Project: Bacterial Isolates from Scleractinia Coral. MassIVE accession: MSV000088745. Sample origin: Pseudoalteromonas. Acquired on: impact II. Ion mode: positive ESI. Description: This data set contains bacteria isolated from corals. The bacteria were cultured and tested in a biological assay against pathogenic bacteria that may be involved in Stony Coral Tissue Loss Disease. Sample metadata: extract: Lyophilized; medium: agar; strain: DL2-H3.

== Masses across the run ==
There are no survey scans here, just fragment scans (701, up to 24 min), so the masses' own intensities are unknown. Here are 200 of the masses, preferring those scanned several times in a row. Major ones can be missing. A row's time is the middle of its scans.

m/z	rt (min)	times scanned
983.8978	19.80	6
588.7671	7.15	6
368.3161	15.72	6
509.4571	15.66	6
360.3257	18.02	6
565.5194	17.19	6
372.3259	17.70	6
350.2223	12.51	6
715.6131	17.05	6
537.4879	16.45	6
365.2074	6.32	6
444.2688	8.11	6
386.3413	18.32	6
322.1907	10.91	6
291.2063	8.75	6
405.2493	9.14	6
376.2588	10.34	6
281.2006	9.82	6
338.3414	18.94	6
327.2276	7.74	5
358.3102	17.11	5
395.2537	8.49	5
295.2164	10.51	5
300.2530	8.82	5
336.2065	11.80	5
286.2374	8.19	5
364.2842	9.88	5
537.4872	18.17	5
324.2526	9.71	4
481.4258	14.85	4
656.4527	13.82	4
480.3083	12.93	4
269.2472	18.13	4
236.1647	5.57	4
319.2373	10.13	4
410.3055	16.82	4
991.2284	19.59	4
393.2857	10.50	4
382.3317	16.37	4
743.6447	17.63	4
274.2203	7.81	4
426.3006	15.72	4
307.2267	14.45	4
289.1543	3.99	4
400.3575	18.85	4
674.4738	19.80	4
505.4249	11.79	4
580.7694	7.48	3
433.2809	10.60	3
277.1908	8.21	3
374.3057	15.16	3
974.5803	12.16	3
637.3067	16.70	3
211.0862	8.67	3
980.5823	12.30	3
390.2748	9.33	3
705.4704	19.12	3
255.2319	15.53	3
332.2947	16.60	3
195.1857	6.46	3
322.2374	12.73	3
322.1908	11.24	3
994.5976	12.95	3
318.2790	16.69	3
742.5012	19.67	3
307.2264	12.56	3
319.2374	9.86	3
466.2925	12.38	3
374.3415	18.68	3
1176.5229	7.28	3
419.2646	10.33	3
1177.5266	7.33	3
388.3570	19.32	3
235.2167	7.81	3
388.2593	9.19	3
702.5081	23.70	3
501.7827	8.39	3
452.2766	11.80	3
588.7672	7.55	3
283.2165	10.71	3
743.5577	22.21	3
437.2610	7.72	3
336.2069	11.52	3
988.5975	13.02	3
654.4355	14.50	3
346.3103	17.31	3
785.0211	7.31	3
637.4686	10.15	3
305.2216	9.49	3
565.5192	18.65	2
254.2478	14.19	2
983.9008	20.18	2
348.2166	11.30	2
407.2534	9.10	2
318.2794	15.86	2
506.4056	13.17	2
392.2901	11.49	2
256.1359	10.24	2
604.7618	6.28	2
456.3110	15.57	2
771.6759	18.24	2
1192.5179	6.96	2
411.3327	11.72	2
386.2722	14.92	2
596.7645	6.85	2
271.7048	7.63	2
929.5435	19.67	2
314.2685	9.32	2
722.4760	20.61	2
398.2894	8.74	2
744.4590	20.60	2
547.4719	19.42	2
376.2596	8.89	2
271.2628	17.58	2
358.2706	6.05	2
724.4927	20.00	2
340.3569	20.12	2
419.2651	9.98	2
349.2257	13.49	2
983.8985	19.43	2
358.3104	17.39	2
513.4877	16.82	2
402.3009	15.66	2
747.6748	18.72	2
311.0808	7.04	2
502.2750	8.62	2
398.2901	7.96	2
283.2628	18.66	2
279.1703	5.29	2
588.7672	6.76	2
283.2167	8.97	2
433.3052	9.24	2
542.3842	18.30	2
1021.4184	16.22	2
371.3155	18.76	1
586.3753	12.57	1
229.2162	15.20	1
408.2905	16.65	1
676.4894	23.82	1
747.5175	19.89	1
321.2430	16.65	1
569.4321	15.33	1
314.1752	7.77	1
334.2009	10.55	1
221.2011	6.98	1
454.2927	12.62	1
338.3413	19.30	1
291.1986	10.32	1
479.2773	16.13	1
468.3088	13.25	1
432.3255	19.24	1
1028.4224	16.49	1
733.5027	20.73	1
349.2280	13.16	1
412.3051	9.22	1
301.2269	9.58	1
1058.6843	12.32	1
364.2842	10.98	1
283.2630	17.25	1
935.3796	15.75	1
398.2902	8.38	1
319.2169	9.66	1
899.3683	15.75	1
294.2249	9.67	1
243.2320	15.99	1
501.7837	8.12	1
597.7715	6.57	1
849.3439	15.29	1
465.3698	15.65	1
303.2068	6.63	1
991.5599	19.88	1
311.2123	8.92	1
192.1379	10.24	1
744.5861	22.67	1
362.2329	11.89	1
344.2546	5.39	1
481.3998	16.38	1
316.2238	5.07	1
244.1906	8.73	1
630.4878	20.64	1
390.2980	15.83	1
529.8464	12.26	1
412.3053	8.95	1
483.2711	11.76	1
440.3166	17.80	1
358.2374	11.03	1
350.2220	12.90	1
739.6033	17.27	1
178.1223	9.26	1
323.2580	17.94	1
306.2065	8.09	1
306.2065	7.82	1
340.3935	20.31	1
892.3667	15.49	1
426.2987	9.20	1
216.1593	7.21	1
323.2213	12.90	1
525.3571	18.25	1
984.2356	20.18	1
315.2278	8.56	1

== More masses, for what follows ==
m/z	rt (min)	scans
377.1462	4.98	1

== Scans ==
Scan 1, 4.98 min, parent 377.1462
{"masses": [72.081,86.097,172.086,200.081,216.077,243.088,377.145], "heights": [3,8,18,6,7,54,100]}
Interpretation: C17H20N4O6, seen as [M+H]+; assigned to Riboflavin, Cc1cc2nc3c(=O)[nH]c(=O)nc-3n(CC(O)C(O)C(O)CO)c2cc1C. Estimated probability 0.93. Class: Pteridines and derivatives.
Structure candidates for C17H20N4O6 [M+H]+, most likely first:
Riboflavin, Cc1cc2nc3c(=O)[nH]c(=O)nc-3n(CC(O)C(O)C(O)CO)c2cc1C, p=0.93
something else, p=0.07
Peaks:
72.081 C4H10N+
86.097 C5H12N+
172.086 C10H10N3+
200.081 C11H10N3O+
216.077 C11H10N3O2+
243.088 C12H11N4O2+ (piece *n1c2nc(=O)[nH]c(=O)c-2nc2cc(C)c(C)cc21)
377.145 C17H21N4O6+ precursor

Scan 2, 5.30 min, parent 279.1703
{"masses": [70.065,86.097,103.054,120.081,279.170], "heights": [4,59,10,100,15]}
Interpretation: Likely H-Leu-Phe-OH, CC(C)CC(N)C(=O)NC(Cc1ccccc1)C(=O)O or a close isomer (C15H22N2O3, [M+H]+). Estimated probability 0.72. Class: Carboxylic acids and derivatives.
Structure candidates for C15H22N2O3 [M+H]+, most likely first:
H-Leu-Phe-OH, CC(C)CC(N)C(=O)NC(Cc1ccccc1)C(=O)O, p=0.17
H-Ile-Phe, CCC(C)C(N)C(=O)NC(Cc1ccccc1)C(=O)O, p=0.10
something else, p=0.73
Peaks:
70.065 C4H8N+
86.097 C5H12N+
103.054 C8H7+
120.081 C8H10N+
279.170 C15H23N2O3+ precursor

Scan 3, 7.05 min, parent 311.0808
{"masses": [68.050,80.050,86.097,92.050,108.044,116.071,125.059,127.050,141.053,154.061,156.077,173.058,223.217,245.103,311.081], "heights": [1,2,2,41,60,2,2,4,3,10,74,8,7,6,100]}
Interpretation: Neutral formula C12H14N4O4S ([M+H]+); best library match Sulfadimethoxine, SMILES O=S(=O)(Nc1cc(OC)nc(OC)n1)c1ccc(N)cc1.
Peaks:
80.050 C5H6N+
92.050 C6H6N+ (piece *c1ccc(N)cc1)
108.044 C6H6NO+
125.059 C7H9O2+
127.050 C5H7N2O2+
154.061 C6H8N3O2+ (piece *Nc1cc(OC)nc(OC)n1)
156.077 C6H10N3O2+ (piece *Nc1cc(OC)nc(OC)n1)
173.058 C9H7N3O+•
245.103 C12H13N4O2+ (loss of H2O2S)
311.081 C12H15N4O4S+ precursor

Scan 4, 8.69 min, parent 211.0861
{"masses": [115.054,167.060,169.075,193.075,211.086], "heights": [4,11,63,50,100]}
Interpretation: [M+H]+ of C13H10N2O, probably 1-acetyl beta carboline, CC(=O)c1nccc2c1[nH]c1ccccc12. Estimated probability 0.74.
Structure candidates for C13H10N2O [M+H]+, most likely first:
1-acetyl beta carboline, CC(=O)c1nccc2c1[nH]c1ccccc12, p=0.74
1-(3H-benzo[e]benzimidazol-2-yl)ethanone, CC(=O)c1nc2c(ccc3ccccc32)[nH]1, p=0.05
something else, p=0.21
Peaks:
115.054 C9H7+ (loss of C4H4N2O)
167.060 C11H7N2+ (loss of C2H4O)
169.075 C11H9N2+ (loss of C2H2O)
193.075 C13H9N2+ (loss of H2O)
211.086 C13H11N2O+ precursor

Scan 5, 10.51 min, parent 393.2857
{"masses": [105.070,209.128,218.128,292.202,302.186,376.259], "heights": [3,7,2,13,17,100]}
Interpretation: [M+NH4]+ of C21H33N3O3; best candidate, uncertain: CC(C)(C)C(=O)Nc1cc(NC(=O)C(C)(C)C)cc(NC(=O)C(C)(C)C)c1. Estimated probability 0.65.
Structure candidates for C21H33N3O3 [M+NH4]+, most likely first:
CC(C)(C)C(=O)Nc1cc(NC(=O)C(C)(C)C)cc(NC(=O)C(C)(C)C)c1, p=0.65
N-[3,5-bis(2-methylbutanoylamino)phenyl]-2-methylbutanamide, CCC(C)C(=O)Nc1cc(NC(=O)C(C)CC)cc(NC(=O)C(C)CC)c1, p=0.05
something else, p=0.30
Peaks:
209.128 C11H17N2O2+
292.202 C16H26N3O2+
376.259 C21H34N3O3+ (loss of NH3)

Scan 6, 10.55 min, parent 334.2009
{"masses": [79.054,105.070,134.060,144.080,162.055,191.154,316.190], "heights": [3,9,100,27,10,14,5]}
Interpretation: [M+H]+ of C19H27NO4; best candidate, uncertain: Thalabetaotalic acid A, CCCCCCCCCC(=O)NC(=Cc1ccc(O)cc1)C(=O)O. Estimated probability 0.59. Class: Carboxylic acids and derivatives.
Structure candidates for C19H27NO4 [M+H]+, most likely first:
Thalabetaotalic acid A, CCCCCCCCCC(=O)NC(=Cc1ccc(O)cc1)C(=O)O, p=0.59
Thalabetaotalic acid B, CC(C)CCCCCCC(=O)NC(=Cc1ccc(O)cc1)C(=O)O, p=0.05
something else, p=0.36
Peaks:
105.070 C8H9+
134.060 C8H8NO+
144.080 C10H10N+
162.055 C9H8NO2+
316.190 C19H26NO3+ (loss of H2O)

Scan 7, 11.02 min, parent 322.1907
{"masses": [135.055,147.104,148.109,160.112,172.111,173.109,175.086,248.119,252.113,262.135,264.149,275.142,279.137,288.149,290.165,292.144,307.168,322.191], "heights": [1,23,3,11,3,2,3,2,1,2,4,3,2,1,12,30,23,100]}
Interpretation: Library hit: Cycloprodigiosin; C20H23N3O; [M+H]+; COC1=CC(c2ccc[nH]2)=NC1=Cc1[nH]c(C)c2c1C(C)CCC2.
Peaks:
135.055 C7H7N2O+
147.104 C10H13N+•
160.112 C11H14N+
172.111 C12H14N+
175.086 C10H11N2O+ (piece *C=C1N=C(c2ccc[nH]2)C=C1OC)
252.113 C15H14N3O+ (loss of C5H10)
262.135 C17H16N3+ (loss of C3H8O)
264.149 C17H18N3+ (loss of C3H6O)
275.142 C18H17N3+•
288.149 C19H18N3+
290.165 C19H20N3+ (loss of CH4O)
292.144 C18H18N3O+ (loss of C2H6)
307.168 C19H21N3O+•
322.191 C20H24N3O+ precursor

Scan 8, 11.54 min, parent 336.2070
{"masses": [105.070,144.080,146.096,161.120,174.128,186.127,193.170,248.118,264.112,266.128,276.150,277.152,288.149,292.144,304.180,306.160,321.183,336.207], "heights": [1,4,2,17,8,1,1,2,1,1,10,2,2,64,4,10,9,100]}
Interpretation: Tentatively CCc1[nH]c(C=C2N=C(c3ccc[nH]3)C=C2OC)c2c1CCCC2C or a related isomer (C21H25N3O, [M+H]+). Estimated probability 0.51. Class: Pyrroles.
Structure candidates for C21H25N3O [M+H]+, most likely first:
CCc1[nH]c(C=C2N=C(c3ccc[nH]3)C=C2OC)c2c1CCCC2C, p=0.17
CCC1CCCc2c(C)[nH]c(C=c3[nH]c(=C4C=CC=N4)cc3OC)c21 (in silico), p=0.12
something else, p=0.71
Peaks:
144.080 C10H10N+
161.120 C11H15N+•
174.128 C12H16N+
276.150 C18H18N3+ (loss of C3H8O)
292.144 C18H18N3O+ (loss of C3H8)
304.180 C20H22N3+ (loss of CH4O)
306.160 C19H20N3O+ (loss of C2H6)
321.183 C20H23N3O+•
336.207 C21H26N3O+ precursor

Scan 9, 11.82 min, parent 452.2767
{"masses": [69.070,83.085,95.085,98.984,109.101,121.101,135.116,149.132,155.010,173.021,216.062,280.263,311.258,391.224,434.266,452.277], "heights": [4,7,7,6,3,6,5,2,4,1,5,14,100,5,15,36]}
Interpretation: LPE 16:1, C21H42NO7P, [M+H]+; lysophosphatidylethanolamine by its class-specific fragments. The chain is known only by its carbons and double bonds.
Peaks:
83.085 C6H11+
95.085 C7H11+
98.984 H4O4P+
121.101 C9H13+
135.116 C10H15+
216.062 C5H15NO6P+
280.263 C18H34NO+
311.258 C19H35O3+
391.224 C19H36O6P+ (loss of C2H7NO)
434.266 C21H41NO6P+ (loss of H2O)
452.277 C21H43NO7P+ precursor

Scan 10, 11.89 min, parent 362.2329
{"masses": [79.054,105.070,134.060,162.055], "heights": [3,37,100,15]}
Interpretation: Tentatively CCCCCCCCCCCC(=O)NC(=Cc1ccc(O)cc1)C(=O)O or a related isomer (C21H31NO4, [M+H]+). Estimated probability 0.70. Class: Carboxylic acids and derivatives.
Peaks:
105.070 C8H9+
134.060 C8H8NO+
162.055 C9H8NO2+

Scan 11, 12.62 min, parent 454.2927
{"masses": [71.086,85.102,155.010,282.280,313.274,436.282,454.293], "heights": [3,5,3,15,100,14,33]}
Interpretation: Lipid: LPE 16:0 (C21H44NO7P, [M+H]+).
Peaks:
85.102 C6H13+
282.280 C18H36NO+
313.274 C19H37O3+
436.282 C21H43NO6P+ (loss of H2O)
454.293 C21H45NO7P+ precursor

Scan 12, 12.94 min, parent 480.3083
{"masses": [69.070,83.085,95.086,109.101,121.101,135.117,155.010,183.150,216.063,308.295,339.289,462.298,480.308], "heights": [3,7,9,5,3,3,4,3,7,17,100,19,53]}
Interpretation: Lipid: LPE 18:1 (C23H46NO7P, [M+H]+).
Peaks:
83.085 C6H11+
95.086 C7H11+
109.101 C8H13+
216.063 C5H15NO6P+
308.295 C20H38NO+
339.289 C21H39O3+
462.298 C23H45NO6P+ (loss of H2O)
480.308 C23H47NO7P+ precursor

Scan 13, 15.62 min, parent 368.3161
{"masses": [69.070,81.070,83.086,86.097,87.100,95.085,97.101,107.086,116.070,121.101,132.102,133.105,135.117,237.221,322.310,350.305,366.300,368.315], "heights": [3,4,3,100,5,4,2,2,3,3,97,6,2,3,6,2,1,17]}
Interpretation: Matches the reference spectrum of FA 16:1 amide of leucine: C22H41NO3, ion [M+H]+.
Peaks:
81.070 C6H9+
83.086 C6H11+
86.097 C5H12N+
95.085 C7H11+
97.101 C7H13+
107.086 C8H11+
121.101 C9H13+
132.102 C6H14NO2+
135.117 C10H15+
237.221 C16H29O+
322.310 C21H40NO+ (loss of CH2O2)
350.305 C22H40NO2+ (loss of H2O)
368.315 C22H42NO3+ precursor

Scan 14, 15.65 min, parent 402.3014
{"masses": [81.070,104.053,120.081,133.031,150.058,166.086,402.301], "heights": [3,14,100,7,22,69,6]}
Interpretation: Likely the lipid FA 16:1 amide of phenylalanine (C25H39NO3, [M+H]+). Estimated probability 0.71.
Peaks:
120.081 C8H10N+
166.086 C9H12NO2+
402.301 C25H40NO3+ precursor

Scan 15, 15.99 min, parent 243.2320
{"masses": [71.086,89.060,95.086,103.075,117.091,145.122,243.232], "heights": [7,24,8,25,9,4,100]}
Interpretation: Likely Pentadecanoic acid, CCCCCCCCCCCCCCC(=O)O or a close isomer (C15H30O2, [M+H]+). Estimated probability 0.73. Class: Fatty Acyls.
Structure candidates for C15H30O2 [M+H]+, most likely first:
Pentadecanoic acid, CCCCCCCCCCCCCCC(=O)O, p=0.38
Methyl tetradecanoate, CCCCCCCCCCCCCC(=O)OC, p=0.07
something else, p=0.55
Peaks:
71.086 C5H11+
95.086 C7H11+
103.075 C5H11O2+
117.091 C6H13O2+
145.122 C8H17O2+ (loss of C7H14)
243.232 C15H31O2+ precursor

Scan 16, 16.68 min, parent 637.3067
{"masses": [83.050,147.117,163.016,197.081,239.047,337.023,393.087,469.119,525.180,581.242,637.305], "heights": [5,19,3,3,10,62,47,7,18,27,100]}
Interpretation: [M+H]+ of C33H50O8P2; best candidate, uncertain: CC(C)(C)c1ccc(OP2(=O)OCC3(CO2)COP(=O)(Oc2ccc(C(C)(C)C)cc2C(C)(C)C)OC3)c(C(C)(C)C)c1. Estimated probability 0.64.
Structure candidates for C33H50O8P2 [M+H]+, most likely first:
CC(C)(C)c1ccc(OP2(=O)OCC3(CO2)COP(=O)(Oc2ccc(C(C)(C)C)cc2C(C)(C)C)OC3)c(C(C)(C)C)c1, p=0.64
something else, p=0.36
Peaks:
83.050 C5H7O+
147.117 C11H15+
163.016 C5H8O4P+
197.081 C10H13O4+
239.047 C11H12O4P+
337.023 C11H15O8P2+
393.087 C15H23O8P2+
469.119 C21H27O8P2+
525.180 C25H35O8P2+
581.242 C29H43O8P2+ (loss of C4H8)
637.305 C33H51O8P2+ precursor

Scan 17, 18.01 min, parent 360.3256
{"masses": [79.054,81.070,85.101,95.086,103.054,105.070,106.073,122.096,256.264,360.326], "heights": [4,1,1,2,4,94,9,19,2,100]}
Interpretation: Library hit: C16 0 N-Acyl 2-phenylethylamine; C24H41NO; [M+H]+; CCCCCCCCCCCCCCCC(=O)NCCc1ccccc1. Chain, branch and double-bond positions are not determined.
Peaks:
95.086 C7H11+
103.054 C8H7+
105.070 C8H9+
122.096 C8H12N+
256.264 C16H34NO+
360.326 C24H42NO+ precursor

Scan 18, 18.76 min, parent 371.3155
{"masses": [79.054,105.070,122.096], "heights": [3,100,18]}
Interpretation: [M+H]+ of C22H42O4; best candidate, uncertain: Di(2-ethylhexyl) adipate, CCCCC(CC)COC(=O)CCCCC(=O)OCC(CC)CCCC. This scan alone may not settle the call. Estimated probability 0.66.
Structure candidates for C22H42O4 [M+H]+, most likely first:
Di(2-ethylhexyl) adipate, CCCCC(CC)COC(=O)CCCCC(=O)OCC(CC)CCCC, p=0.66
bis(2,2,4-trimethylpentyl) hexanedioate, CC(C)CC(C)(C)COC(=O)CCCCC(=O)OCC(C)(C)CC(C)C, p=0.04
Dioctyl adipate, CCCCCCCCOC(=O)CCCCC(=O)OCCCCCCCC, p=0.03
something else, p=0.27
Peaks:
105.070 C8H9+

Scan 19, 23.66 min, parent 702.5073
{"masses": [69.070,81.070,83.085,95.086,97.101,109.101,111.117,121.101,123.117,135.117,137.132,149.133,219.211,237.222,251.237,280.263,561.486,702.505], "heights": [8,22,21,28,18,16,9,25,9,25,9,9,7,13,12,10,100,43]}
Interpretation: [M+H]+ of PE 33:2, C38H72NO8P (rule-based lipid annotation).
Peaks:
69.070 C5H9+
81.070 C6H9+
83.085 C6H11+
95.086 C7H11+
97.101 C7H13+
109.101 C8H13+
111.117 C8H15+
121.101 C9H13+
123.117 C9H15+
135.117 C10H15+
137.132 C10H17+
149.133 C11H17+
219.211 C16H27+
237.222 C16H29O+
251.237 C17H31O+
280.263 C18H34NO+
561.486 C36H65O4+
702.505 C38H73NO8P+ precursor

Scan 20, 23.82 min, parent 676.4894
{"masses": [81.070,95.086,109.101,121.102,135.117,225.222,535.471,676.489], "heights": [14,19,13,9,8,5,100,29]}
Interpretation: Level 3: PE 31:1 | C36H70NO8P | [M+H]+.
Peaks:
81.070 C6H9+
95.086 C7H11+
109.101 C8H13+
121.102 C9H13+
135.117 C10H15+
225.222 C15H29O+
535.471 C34H63O4+
676.489 C36H71NO8P+ precursor

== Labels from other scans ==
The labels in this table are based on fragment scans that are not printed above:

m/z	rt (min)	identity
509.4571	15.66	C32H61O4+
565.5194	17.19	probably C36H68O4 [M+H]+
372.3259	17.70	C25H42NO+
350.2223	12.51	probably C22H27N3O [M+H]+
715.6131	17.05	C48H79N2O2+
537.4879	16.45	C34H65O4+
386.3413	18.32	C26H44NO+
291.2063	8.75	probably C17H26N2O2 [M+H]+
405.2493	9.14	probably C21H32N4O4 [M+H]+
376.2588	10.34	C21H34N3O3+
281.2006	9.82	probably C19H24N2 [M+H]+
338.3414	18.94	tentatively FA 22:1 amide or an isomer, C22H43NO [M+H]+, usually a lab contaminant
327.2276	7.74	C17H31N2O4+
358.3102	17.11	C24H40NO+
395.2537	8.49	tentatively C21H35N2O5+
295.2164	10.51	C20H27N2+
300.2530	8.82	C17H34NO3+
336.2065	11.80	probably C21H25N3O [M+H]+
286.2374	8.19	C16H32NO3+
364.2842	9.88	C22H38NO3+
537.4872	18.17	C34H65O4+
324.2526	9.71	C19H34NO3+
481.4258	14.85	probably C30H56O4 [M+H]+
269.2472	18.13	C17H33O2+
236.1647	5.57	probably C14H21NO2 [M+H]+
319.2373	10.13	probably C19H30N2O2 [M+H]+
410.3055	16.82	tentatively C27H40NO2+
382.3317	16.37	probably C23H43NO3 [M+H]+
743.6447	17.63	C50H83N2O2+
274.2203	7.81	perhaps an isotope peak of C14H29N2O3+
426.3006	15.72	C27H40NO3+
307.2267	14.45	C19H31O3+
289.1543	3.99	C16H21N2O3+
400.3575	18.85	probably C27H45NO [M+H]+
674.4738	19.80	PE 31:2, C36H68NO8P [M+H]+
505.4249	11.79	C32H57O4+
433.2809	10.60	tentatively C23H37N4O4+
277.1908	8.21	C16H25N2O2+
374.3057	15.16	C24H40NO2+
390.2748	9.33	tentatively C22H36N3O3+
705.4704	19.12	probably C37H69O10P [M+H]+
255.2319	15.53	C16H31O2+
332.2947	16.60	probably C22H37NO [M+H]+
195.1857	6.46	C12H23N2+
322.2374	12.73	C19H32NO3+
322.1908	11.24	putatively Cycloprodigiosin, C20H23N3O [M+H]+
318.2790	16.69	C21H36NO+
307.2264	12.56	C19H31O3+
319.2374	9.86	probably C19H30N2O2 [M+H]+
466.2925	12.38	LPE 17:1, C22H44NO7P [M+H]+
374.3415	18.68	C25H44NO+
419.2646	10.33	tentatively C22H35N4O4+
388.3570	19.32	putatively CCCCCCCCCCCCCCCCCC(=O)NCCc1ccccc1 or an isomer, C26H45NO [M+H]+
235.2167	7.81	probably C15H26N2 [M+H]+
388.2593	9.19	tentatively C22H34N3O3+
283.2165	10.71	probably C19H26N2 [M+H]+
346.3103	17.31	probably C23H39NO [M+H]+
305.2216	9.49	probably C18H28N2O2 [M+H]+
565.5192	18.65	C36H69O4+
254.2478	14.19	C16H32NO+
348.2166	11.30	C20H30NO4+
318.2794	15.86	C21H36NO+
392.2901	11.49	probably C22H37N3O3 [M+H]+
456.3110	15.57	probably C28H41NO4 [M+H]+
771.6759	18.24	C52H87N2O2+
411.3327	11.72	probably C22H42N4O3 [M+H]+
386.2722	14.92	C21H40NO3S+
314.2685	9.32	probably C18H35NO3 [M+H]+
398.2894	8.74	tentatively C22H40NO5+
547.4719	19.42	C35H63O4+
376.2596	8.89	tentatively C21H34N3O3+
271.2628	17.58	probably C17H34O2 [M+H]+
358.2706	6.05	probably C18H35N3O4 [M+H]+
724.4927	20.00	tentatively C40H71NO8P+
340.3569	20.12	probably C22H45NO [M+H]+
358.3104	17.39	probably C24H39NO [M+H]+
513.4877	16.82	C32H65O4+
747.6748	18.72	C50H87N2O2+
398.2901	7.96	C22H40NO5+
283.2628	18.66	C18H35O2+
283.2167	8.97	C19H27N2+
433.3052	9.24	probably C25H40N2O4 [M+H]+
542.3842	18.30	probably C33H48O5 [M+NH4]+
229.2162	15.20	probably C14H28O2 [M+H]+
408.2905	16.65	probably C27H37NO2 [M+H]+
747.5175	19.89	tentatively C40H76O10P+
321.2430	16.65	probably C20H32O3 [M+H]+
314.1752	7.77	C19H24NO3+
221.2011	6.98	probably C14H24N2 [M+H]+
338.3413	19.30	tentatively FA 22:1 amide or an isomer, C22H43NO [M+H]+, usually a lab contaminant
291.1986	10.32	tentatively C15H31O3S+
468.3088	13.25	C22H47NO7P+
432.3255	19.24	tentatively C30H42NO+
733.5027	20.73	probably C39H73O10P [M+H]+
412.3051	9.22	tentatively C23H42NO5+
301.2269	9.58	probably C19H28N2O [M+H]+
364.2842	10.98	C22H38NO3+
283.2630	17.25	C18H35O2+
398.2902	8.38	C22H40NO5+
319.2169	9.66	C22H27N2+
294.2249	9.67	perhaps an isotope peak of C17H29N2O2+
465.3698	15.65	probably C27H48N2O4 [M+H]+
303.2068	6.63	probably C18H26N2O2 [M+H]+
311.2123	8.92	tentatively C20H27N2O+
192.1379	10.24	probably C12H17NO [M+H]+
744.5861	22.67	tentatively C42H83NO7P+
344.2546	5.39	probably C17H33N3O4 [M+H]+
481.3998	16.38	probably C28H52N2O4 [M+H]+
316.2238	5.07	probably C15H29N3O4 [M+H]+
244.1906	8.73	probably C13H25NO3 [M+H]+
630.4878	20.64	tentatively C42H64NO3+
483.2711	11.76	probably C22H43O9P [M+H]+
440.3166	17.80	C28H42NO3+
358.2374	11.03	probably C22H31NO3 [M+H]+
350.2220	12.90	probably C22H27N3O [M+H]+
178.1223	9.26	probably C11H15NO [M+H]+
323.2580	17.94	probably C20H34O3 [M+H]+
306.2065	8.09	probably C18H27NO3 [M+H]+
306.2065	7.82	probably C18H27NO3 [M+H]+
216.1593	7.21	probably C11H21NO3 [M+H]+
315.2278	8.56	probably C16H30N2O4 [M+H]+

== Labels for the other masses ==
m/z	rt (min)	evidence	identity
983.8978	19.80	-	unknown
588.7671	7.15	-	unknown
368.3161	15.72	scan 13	putatively FA 16:1 amide of leucine, C22H41NO3 [M+H]+
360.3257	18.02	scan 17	putatively C16 0 N-Acyl 2-phenylethylamine or an isomer, C24H41NO [M+H]+
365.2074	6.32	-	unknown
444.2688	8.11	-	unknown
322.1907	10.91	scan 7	putatively Cycloprodigiosin, C20H23N3O [M+H]+
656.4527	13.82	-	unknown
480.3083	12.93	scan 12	LPE 18:1, C23H46NO7P [M+H]+
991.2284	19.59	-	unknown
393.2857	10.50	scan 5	tentatively CC(C)(C)C(=O)Nc1cc(NC(=O)C(C)(C)C)cc(NC(=O)C(C)(C)C)c1, C21H33N3O3 [M+NH4]+, usually a lab contaminant
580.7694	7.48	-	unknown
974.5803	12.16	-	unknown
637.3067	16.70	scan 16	tentatively CC(C)(C)c1ccc(OP2(=O)OCC3(CO2)COP(=O)(Oc2ccc(C(C)(C)C)cc2C(C)(C)C)OC3)c(C(C)(C)C)c1, C33H50O8P2 [M+H]+, usually a lab contaminant
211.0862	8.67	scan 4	likely 1-acetyl beta carboline, C13H10N2O [M+H]+
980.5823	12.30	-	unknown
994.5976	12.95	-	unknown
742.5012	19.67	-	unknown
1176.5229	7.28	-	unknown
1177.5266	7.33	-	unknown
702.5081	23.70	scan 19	PE 33:2, C38H72NO8P [M+H]+
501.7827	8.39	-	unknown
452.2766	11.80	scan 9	LPE 16:1, C21H42NO7P [M+H]+
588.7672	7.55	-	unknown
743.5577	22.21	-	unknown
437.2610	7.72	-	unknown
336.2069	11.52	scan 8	tentatively CCc1[nH]c(C=C2N=C(c3ccc[nH]3)C=C2OC)c2c1CCCC2C or an isomer, C21H25N3O [M+H]+
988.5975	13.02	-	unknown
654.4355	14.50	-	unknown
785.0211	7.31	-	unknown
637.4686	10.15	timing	probably [2M+H]+ of the molecule that gives 319.2373 (C19H30N2O2)
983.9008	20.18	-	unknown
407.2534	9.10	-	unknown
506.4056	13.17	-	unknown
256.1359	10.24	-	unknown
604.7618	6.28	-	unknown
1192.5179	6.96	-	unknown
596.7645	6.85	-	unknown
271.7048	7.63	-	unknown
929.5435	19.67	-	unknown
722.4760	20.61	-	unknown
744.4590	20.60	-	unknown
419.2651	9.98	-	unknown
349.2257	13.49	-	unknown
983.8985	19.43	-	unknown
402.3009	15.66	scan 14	likely FA 16:1 amide of phenylalanine, C25H39NO3 [M+H]+
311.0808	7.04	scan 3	putatively Sulfadimethoxine, C12H14N4O4S [M+H]+, often an added standard
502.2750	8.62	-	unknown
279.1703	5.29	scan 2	likely H-Leu-Phe-OH or an isomer, C15H22N2O3 [M+H]+
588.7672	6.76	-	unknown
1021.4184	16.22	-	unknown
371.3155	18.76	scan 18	tentatively Di(2-ethylhexyl) adipate, C22H42O4 [M+H]+, usually a lab contaminant
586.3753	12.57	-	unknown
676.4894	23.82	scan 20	PE 31:1, C36H70NO8P [M+H]+
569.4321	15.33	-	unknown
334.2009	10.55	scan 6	tentatively Thalabetaotalic acid A, C19H27NO4 [M+H]+
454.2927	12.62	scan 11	LPE 16:0, C21H44NO7P [M+H]+
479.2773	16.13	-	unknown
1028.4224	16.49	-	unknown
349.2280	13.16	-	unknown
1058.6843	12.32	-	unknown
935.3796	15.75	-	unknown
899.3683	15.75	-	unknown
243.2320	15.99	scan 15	likely Pentadecanoic acid or an isomer, C15H30O2 [M+H]+
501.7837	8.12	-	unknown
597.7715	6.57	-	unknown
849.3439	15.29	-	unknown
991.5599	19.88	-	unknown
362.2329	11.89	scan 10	tentatively CCCCCCCCCCCC(=O)NC(=Cc1ccc(O)cc1)C(=O)O or an isomer, C21H31NO4 [M+H]+
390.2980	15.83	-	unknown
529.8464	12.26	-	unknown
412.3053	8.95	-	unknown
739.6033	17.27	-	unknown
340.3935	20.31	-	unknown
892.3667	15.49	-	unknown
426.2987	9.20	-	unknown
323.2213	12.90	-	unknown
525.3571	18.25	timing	probably [M+H]+ of the molecule that gives 542.3842 (C33H48O5)
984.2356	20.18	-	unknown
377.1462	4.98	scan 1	Riboflavin, C17H20N4O6 [M+H]+

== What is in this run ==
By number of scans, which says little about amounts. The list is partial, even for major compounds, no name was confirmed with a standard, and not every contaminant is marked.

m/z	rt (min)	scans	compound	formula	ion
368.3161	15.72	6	putatively FA 16:1 amide of leucine	C22H41NO3	[M+H]+
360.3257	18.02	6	putatively C16 0 N-Acyl 2-phenylethylamine or an isomer	C24H41NO	[M+H]+
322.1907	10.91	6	putatively Cycloprodigiosin	C20H23N3O	[M+H]+
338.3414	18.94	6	tentatively FA 22:1 amide or an isomer, usually a lab contaminant	C22H43NO	[M+H]+
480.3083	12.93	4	LPE 18:1	C23H46NO7P	[M+H]+
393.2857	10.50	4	tentatively CC(C)(C)C(=O)Nc1cc(NC(=O)C(C)(C)C)cc(NC(=O)C(C)(C)C)c1, usually a lab contaminant	C21H33N3O3	[M+NH4]+
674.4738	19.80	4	PE 31:2	C36H68NO8P	[M+H]+
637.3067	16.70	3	tentatively CC(C)(C)c1ccc(OP2(=O)OCC3(CO2)COP(=O)(Oc2ccc(C(C)(C)C)cc2C(C)(C)C)OC3)c(C(C)(C)C)c1, usually a lab contaminant	C33H50O8P2	[M+H]+
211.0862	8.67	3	likely 1-acetyl beta carboline	C13H10N2O	[M+H]+
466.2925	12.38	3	LPE 17:1	C22H44NO7P	[M+H]+
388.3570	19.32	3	putatively CCCCCCCCCCCCCCCCCC(=O)NCCc1ccccc1 or an isomer	C26H45NO	[M+H]+
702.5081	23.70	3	PE 33:2	C38H72NO8P	[M+H]+
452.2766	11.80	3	LPE 16:1	C21H42NO7P	[M+H]+
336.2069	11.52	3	tentatively CCc1[nH]c(C=C2N=C(c3ccc[nH]3)C=C2OC)c2c1CCCC2C or an isomer	C21H25N3O	[M+H]+
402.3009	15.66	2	likely FA 16:1 amide of phenylalanine	C25H39NO3	[M+H]+
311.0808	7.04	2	putatively Sulfadimethoxine, often an added standard	C12H14N4O4S	[M+H]+
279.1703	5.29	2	likely H-Leu-Phe-OH or an isomer	C15H22N2O3	[M+H]+
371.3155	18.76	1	tentatively Di(2-ethylhexyl) adipate, usually a lab contaminant	C22H42O4	[M+H]+
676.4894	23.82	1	PE 31:1	C36H70NO8P	[M+H]+
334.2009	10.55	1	tentatively Thalabetaotalic acid A	C19H27NO4	[M+H]+
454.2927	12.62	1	LPE 16:0	C21H44NO7P	[M+H]+
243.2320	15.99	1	likely Pentadecanoic acid or an isomer	C15H30O2	[M+H]+
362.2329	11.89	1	tentatively CCCCCCCCCCCC(=O)NC(=Cc1ccc(O)cc1)C(=O)O or an isomer	C21H31NO4	[M+H]+
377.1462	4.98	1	Riboflavin	C17H20N4O6	[M+H]+